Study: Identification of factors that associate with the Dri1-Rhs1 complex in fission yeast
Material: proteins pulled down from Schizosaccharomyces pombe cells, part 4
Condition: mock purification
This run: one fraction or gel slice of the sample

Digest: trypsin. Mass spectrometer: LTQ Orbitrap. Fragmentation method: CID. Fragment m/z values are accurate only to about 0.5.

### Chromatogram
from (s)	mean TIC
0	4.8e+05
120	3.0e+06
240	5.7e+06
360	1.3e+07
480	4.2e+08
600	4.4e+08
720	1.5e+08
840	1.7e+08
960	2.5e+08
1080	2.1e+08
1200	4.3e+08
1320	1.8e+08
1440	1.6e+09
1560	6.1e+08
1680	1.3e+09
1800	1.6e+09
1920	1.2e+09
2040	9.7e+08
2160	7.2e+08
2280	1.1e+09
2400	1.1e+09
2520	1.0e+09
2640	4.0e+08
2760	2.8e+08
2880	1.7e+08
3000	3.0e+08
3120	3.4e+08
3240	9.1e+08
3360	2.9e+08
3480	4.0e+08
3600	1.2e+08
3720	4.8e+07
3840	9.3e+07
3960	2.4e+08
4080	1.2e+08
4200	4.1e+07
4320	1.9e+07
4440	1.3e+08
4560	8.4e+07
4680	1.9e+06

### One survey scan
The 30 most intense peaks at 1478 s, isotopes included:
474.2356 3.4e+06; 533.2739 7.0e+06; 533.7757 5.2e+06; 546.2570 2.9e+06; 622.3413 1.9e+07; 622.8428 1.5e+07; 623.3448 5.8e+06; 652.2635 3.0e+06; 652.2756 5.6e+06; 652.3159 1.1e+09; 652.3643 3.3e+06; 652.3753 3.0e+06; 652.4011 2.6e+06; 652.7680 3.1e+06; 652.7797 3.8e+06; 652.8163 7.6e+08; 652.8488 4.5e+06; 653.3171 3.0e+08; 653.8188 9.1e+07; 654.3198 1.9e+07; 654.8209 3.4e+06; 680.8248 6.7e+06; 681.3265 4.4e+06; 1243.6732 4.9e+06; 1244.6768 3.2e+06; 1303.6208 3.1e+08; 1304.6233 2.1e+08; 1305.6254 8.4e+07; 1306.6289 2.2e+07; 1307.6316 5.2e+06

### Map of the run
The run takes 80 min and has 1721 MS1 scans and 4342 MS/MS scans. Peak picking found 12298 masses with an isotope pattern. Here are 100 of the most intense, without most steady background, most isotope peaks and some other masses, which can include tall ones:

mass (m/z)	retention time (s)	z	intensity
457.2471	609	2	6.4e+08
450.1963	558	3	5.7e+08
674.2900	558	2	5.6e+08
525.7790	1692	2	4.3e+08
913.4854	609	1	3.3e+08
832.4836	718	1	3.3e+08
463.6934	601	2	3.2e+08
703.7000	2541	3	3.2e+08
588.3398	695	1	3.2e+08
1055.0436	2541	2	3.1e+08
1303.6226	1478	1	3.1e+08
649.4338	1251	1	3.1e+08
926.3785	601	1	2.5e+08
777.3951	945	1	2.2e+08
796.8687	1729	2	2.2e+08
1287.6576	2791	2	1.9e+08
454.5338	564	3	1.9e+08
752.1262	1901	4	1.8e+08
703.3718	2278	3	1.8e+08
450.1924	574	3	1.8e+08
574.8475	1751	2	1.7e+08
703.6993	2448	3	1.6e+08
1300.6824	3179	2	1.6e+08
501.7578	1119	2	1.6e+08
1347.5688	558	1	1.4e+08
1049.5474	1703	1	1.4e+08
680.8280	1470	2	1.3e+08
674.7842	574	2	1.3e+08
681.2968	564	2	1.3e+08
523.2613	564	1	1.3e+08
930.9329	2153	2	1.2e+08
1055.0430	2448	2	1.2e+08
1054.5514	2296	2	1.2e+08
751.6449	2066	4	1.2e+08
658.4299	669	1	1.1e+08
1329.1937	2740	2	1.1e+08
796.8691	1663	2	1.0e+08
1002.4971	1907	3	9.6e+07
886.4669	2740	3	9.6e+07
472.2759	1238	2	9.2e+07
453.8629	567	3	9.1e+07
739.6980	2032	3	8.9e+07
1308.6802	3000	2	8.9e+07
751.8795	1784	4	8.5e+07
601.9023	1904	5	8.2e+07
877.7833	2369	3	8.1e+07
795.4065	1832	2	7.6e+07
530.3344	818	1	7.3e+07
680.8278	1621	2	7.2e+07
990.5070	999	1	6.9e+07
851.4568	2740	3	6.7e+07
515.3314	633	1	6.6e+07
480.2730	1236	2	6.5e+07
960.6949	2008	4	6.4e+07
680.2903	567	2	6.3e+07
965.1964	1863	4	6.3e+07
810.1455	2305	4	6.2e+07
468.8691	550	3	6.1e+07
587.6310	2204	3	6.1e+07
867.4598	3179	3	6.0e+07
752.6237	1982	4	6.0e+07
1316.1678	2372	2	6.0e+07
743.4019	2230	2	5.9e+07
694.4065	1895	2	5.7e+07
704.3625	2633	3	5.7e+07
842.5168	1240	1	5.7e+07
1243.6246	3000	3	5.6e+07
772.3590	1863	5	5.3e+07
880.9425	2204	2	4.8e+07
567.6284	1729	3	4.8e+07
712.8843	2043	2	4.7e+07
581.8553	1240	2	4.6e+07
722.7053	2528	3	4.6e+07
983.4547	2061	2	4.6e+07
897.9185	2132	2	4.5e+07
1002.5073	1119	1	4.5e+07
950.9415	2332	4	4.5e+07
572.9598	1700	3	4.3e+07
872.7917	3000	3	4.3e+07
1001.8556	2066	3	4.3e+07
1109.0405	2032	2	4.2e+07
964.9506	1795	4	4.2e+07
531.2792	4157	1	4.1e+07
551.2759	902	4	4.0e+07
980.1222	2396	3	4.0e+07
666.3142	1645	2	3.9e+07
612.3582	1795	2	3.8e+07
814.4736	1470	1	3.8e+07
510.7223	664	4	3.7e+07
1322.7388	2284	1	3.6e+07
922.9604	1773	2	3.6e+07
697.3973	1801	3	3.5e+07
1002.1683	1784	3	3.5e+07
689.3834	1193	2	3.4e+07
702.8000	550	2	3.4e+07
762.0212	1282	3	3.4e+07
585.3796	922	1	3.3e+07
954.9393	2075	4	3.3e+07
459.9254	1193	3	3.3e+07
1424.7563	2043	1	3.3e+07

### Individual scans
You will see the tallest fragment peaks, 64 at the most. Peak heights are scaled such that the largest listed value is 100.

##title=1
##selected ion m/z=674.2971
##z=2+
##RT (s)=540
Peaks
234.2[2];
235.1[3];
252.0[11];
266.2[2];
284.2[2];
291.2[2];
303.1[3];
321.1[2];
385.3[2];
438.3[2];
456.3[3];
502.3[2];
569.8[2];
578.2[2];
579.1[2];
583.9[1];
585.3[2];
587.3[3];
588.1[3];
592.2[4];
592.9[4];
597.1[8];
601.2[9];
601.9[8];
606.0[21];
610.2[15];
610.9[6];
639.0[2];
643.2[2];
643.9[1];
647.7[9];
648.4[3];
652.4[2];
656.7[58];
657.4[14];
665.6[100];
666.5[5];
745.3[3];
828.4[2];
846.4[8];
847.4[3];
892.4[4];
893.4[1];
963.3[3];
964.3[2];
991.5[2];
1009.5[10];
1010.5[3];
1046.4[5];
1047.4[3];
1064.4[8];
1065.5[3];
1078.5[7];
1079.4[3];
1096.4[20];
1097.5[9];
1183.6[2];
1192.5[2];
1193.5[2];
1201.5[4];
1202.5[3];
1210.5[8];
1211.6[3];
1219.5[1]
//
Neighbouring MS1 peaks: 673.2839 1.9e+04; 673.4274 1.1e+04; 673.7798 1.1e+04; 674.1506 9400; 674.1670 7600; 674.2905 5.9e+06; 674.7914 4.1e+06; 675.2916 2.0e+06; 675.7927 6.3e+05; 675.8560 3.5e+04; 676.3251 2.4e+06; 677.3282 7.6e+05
Leading candidate: HNSYTC[+57.0215]EATHK 99%
Peak annotations: y(2) 284.2 | y(3) 385.3 | y(4) 456.3 | y(7) 846.4 | y(8) 1009.5 | y(9) 1096.4 | y(10) 1210.5 | y(10)++ 606.0 | b(2) 252.0 | b(7) 892.4 | b(8) 963.3 | b(9) 1064.4 | b(10) 1201.5 | b(10)++ 601.2 | y(2)-H2O 266.2 | y(7)-H2O 828.4 | y(8)-H2O 991.5 | y(9)-H2O 1078.5 | y(10)-H2O 1192.5 | b(2)-H2O 234.2 | b(2)-NH3 235.1 | b(3)-H2O 321.1 | b(9)-H2O 1046.4 | p-H2O++ 665.6 | y(7) M+1 847.4 | b(7) M+1 893.4 | b(8) M+1 964.3 | y(8) M+1 1010.5 | b(9) M+1 1065.5 | y(9) M+1 1097.5 | b(10) M+1 1202.5 | y(10) M+1 1211.6

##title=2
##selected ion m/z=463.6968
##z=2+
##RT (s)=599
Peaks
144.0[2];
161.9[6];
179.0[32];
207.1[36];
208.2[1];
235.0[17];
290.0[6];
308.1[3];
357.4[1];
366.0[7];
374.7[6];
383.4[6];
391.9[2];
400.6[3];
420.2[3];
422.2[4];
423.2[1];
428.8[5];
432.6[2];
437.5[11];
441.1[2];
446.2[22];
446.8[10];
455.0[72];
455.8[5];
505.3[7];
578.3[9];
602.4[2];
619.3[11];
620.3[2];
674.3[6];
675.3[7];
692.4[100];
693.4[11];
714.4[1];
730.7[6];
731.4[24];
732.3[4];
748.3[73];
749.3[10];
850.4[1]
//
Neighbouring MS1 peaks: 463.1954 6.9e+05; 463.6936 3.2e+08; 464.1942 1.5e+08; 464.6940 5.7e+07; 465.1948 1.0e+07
Leading candidate: SFNRNEC[+57.0215] 99%
Peak annotations: y(1) 179.0 | y(2) 308.1 | y(3) 422.2 | y(4) 578.3 | y(5) 692.4 | y(6)++ 420.2 | b(2) 235.0 | b(4) 505.3 | b(5) 619.3 | b(6) 748.3 | b(6)++ 374.7 | y(5)-H2O 674.3 | y(5)-NH3 675.3 | b(6)-NH3 731.4 | a(2) 207.1 | p-H2O++ 455.0 | y(3) M+1 423.2 | b(5) M+1 620.3 | y(5) M+1 693.4 | b(6)-NH3 M+1 732.3 | b(6) M+1 749.3

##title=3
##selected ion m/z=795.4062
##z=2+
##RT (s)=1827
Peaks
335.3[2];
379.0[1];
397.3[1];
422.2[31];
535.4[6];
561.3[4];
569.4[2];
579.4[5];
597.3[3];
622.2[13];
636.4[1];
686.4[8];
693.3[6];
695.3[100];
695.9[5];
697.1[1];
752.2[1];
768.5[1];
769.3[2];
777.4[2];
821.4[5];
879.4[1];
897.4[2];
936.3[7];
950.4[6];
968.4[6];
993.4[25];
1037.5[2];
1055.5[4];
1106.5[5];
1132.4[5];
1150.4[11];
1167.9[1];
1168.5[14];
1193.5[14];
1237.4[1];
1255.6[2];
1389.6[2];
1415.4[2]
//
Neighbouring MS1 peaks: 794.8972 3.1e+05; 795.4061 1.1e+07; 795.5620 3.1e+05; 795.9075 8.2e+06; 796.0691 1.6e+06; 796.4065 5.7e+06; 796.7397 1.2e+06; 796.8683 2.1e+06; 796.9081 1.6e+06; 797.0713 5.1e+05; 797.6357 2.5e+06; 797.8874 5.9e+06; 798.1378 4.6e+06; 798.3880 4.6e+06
Leading candidate: SLPVSLGDQASISC[+57.0215]R 99%
Peak annotations: y(2) 335.3 | y(3) 422.2 | y(4) 535.4 | y(5) 622.2 | y(6) 693.3 | y(7) 821.4 | y(8) 936.3 | y(9) 993.4 | y(10) 1106.5 | y(11) 1193.5 | y(13)++ 695.3 | b(6) 597.3 | b(8) 769.3 | b(9) 897.4 | b(10) 968.4 | b(11) 1055.5 | b(12) 1168.5 | b(13) 1255.6 | y(13)-H2O++ 686.4 | b(6)-H2O 579.4 | b(7)-H2O 636.4 | b(9)-H2O 879.4 | b(10)-H2O 950.4 | b(11)-H2O 1037.5 | b(12)-H2O 1150.4

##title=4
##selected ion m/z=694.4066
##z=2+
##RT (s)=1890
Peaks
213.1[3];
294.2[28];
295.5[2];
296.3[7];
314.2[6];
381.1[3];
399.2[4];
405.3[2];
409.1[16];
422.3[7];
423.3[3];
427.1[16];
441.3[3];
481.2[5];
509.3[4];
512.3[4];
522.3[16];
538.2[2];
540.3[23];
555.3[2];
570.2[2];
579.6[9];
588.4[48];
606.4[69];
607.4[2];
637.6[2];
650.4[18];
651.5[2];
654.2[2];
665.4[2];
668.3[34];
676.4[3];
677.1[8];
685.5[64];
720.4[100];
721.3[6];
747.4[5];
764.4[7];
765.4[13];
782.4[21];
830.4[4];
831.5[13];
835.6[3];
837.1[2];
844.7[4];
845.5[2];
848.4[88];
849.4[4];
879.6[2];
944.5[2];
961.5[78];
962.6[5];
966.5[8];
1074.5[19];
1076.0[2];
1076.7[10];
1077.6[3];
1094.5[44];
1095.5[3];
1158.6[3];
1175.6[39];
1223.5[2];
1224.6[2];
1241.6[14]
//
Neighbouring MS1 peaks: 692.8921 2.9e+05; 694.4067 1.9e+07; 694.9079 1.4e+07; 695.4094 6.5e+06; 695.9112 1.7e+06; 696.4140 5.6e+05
Leading candidate: IVTIIQNPSQFK 99%
Peak annotations: y(2) 294.2 | y(3) 422.3 | y(4) 509.3 | y(5) 606.4 | y(6) 720.4 | y(7) 848.4 | y(8) 961.5 | y(8)++ 481.2 | y(9) 1074.5 | y(10) 1175.6 | y(10)++ 588.4 | b(2) 213.1 | b(3) 314.2 | b(4) 427.1 | b(5) 540.3 | b(6) 668.3 | b(7) 782.4 | b(8) 879.6 | b(9) 966.5 | b(10) 1094.5 | b(11) 1241.6 | y(7)-H2O 830.4 | y(10)-NH3 1158.6 | b(4)-H2O 409.1 | b(5)-H2O 522.3 | b(6)-H2O 650.4 | b(7)-H2O 764.4 | b(7)-NH3 765.4 | b(10)-H2O 1076.7 | b(11)-H2O 1223.5 | b(11)-NH3 1224.6 | a(4) 399.2 | a(5) 512.3 | p-H2O++ 685.5 | y(5) M+1 607.4 | y(6) M+1 721.3 | y(7) M+1 849.4 | y(8) M+1 962.6 | b(10) M+1 1095.5

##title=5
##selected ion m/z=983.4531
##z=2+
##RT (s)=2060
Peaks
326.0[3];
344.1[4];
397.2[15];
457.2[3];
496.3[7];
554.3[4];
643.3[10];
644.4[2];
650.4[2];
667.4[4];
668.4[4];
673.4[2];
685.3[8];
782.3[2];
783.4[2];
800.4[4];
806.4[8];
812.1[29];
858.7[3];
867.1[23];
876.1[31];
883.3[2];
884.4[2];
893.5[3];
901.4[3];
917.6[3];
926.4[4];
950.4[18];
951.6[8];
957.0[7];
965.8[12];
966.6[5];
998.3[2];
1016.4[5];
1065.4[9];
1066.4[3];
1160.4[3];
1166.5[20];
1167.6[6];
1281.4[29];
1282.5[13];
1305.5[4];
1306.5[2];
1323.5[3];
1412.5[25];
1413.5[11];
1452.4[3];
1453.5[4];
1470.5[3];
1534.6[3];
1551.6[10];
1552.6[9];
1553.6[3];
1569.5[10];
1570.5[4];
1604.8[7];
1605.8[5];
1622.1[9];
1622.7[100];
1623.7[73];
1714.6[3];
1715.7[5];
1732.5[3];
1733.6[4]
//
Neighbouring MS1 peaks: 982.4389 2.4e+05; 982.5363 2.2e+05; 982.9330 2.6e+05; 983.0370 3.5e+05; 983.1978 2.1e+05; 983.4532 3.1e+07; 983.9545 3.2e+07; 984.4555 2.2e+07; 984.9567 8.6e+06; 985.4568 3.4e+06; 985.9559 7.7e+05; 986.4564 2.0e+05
Leading candidate: NTQPIMDTDGSYFVYSK 99%
Peak annotations: y(3) 397.2 | y(4) 496.3 | y(5) 643.3 | y(6) 806.4 | y(7) 893.5 | y(8) 950.4 | y(9) 1065.4 | y(10) 1166.5 | y(11) 1281.4 | y(12) 1412.5 | y(14) 1622.7 | y(14)++ 812.1 | y(15)++ 876.1 | y(16)++ 926.4 | b(3) 344.1 | b(5) 554.3 | b(6) 685.3 | b(7) 800.4 | b(8) 901.4 | b(9) 1016.4 | b(11) 1160.4 | b(12) 1323.5 | b(13) 1470.5 | b(14) 1569.5 | y(14)-H2O 1604.8 | b(3)-H2O 326.0 | b(6)-H2O 667.4 | b(6)-NH3 668.4 | b(7)-H2O 782.3 | b(8)-H2O 883.3 | b(9)-H2O 998.3 | b(12)-H2O 1305.5 | b(13)-NH3 1453.5 | b(14)-H2O 1551.6 | b(15)-H2O 1714.6 | b(15)-NH3 1715.7 | y(5) M+1 644.4 | y(8) M+1 951.6 | y(9) M+1 1066.4 | y(10) M+1 1167.6 | y(11) M+1 1282.5 | y(12) M+1 1413.5 | b(14)-H2O M+1 1552.6 | b(14) M+1 1570.5 | y(14) M+1 1623.7

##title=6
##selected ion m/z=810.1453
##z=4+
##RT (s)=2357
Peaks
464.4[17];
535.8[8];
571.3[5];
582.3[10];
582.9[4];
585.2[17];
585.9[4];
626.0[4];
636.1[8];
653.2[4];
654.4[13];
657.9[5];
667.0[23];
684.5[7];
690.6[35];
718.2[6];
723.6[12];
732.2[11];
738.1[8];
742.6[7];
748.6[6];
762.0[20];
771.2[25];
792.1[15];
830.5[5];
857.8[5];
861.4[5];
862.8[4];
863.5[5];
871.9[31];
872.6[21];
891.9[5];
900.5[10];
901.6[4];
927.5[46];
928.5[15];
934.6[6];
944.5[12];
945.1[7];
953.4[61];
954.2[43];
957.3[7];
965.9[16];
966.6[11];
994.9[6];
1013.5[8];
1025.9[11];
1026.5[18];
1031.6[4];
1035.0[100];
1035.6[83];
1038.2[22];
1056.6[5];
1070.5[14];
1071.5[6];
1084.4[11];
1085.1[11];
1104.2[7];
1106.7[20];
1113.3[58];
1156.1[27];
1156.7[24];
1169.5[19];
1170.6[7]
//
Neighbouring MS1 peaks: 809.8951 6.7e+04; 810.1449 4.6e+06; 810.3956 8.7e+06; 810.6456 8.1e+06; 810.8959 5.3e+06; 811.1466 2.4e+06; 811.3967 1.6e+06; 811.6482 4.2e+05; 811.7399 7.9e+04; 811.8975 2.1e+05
Leading candidate: ISRVEAEDLGVYYC[+57.0215]FQGSHVPYTFGGGTK 99%
Peak annotations: y(8) 830.5 | y(9) 927.5 | y(9)++ 464.4 | y(10) 1026.5 | y(11)++ 582.3 | y(13)++ 654.4 | y(14)++ 718.2 | y(15)++ 792.1 | y(16)++ 871.9 | y(17)++ 953.4 | y(17)+++ 636.1 | y(18)++ 1035.0 | y(18)+++ 690.6 | y(19)++ 1084.4 | y(19)+++ 723.6 | y(20)++ 1113.3 | b(8) 900.5 | b(9) 1013.5 | b(10) 1070.5 | b(10)++ 535.8 | b(13)++ 748.6 | b(16)++ 965.9 | b(18)++ 1038.2 | b(19)++ 1106.7 | b(19)+++ 738.1 | b(20)++ 1156.1 | b(20)+++ 771.2 | y(17)-H2O++ 944.5 | b(5) or b(11)++ 585.2 | b(12)++ or y(7) 667.0 | b(11) or y(21)++ 1169.5 | b(8) M+1 901.6 | y(9) M+1 928.5 | b(10) M+1 1071.5

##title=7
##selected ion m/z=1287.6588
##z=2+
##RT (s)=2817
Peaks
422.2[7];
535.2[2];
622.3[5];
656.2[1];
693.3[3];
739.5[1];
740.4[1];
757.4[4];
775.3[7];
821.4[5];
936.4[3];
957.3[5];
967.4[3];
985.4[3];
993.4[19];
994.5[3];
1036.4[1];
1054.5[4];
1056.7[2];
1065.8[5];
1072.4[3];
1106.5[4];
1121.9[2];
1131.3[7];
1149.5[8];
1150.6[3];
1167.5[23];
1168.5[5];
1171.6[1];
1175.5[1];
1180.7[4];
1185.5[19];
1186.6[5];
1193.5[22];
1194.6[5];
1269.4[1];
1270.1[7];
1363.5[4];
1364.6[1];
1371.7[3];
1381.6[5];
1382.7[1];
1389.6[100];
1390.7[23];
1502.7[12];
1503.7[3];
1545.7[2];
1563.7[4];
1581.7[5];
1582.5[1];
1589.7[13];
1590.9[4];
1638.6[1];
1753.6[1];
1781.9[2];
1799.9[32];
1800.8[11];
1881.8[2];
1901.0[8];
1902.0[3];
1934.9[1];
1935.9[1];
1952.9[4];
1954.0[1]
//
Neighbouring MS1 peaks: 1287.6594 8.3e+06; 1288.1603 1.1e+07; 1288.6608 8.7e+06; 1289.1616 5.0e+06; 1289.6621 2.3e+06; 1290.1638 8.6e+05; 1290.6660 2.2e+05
Relative to scan 3, this peptide measures about 984.51 Da heavier. Shared peaks include scan 3's y(4), y(5), y(6), y(7), y(8), y(9), y(10) and y(11). Shifted by that mass: that scan's b(6) to 1581.7 (b(15) here), b(10) to 1952.9 (b(19) here).
Leading candidate: DVVMTQTPLSLPVSLGDQASISC[+57.0215]R 99%
Peak annotations: y(3) 422.2 | y(4) 535.2 | y(5) 622.3 | y(6) 693.3 | y(7) 821.4 | y(8) 936.4 | y(9) 993.4 | y(10) 1106.5 | y(11) 1193.5 | y(13) 1389.6 | y(14) 1502.7 | y(15) 1589.7 | y(17) 1799.9 | y(18) 1901.0 | y(20)++ 1065.8 | y(21)++ 1131.3 | y(22)++ 1180.7 | b(7) 775.3 | b(9) 985.4 | b(10) 1072.4 | b(11) 1185.5 | b(13) 1381.6 | b(15) 1581.7 | b(19) 1952.9 | y(13)-H2O 1371.7 | b(7)-H2O 757.4 | b(9)-H2O 967.4 | b(10)-H2O 1054.5 | b(11)-H2O 1167.5 | b(15)-H2O 1563.7 | b(19)-H2O 1934.9 | a(9) 957.3 | y(9) M+1 994.5 | b(11) M+1 1186.6 | y(11) M+1 1194.6 | b(13) M+1 1382.7 | y(13) M+1 1390.7 | y(14) M+1 1503.7 | y(15) M+1 1590.9 | y(17) M+1 1800.8 | y(18) M+1 1902.0 | b(19) M+1 1954.0

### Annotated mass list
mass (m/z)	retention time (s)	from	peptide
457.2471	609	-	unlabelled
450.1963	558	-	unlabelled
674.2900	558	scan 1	HNSYTC[+57.0215]EATHK
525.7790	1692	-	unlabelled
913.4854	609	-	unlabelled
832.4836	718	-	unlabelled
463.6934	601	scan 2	SFNRNEC[+57.0215]
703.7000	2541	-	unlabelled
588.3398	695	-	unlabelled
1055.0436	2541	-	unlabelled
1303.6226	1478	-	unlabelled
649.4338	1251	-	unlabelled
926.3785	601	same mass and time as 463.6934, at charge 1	SFNRNEC[+57.0215]
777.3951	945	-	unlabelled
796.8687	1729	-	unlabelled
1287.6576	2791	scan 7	DVVMTQTPLSLPVSLGDQASISC[+57.0215]R
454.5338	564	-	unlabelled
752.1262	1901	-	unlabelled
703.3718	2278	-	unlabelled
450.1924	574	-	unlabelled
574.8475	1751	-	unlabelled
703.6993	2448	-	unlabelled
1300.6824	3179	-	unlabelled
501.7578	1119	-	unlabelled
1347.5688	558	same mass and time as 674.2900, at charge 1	HNSYTC[+57.0215]EATHK
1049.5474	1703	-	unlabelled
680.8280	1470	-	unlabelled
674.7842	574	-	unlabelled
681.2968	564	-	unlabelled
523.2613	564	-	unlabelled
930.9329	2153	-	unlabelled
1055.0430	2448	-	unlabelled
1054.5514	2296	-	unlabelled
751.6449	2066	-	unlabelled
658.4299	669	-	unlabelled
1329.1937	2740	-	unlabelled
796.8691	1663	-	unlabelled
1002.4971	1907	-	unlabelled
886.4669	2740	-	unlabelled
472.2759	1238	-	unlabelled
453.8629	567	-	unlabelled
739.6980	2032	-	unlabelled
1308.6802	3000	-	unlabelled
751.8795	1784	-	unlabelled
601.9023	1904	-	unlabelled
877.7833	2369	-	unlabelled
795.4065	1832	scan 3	SLPVSLGDQASISC[+57.0215]R
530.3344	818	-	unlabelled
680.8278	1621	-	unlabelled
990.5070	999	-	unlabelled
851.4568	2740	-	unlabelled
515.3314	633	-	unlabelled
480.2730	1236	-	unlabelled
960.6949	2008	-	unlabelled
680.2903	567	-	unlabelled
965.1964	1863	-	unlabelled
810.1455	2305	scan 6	ISRVEAEDLGVYYC[+57.0215]FQGSHVPYTFGGGTK
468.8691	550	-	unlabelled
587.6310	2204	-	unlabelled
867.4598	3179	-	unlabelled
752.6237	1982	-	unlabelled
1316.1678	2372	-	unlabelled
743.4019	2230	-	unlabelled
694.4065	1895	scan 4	IVTIIQNPSQFK
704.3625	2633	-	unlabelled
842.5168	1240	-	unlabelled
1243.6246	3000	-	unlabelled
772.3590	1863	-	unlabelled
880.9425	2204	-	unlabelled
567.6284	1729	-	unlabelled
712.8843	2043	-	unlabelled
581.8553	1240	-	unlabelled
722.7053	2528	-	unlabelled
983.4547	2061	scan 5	NTQPIMDTDGSYFVYSK
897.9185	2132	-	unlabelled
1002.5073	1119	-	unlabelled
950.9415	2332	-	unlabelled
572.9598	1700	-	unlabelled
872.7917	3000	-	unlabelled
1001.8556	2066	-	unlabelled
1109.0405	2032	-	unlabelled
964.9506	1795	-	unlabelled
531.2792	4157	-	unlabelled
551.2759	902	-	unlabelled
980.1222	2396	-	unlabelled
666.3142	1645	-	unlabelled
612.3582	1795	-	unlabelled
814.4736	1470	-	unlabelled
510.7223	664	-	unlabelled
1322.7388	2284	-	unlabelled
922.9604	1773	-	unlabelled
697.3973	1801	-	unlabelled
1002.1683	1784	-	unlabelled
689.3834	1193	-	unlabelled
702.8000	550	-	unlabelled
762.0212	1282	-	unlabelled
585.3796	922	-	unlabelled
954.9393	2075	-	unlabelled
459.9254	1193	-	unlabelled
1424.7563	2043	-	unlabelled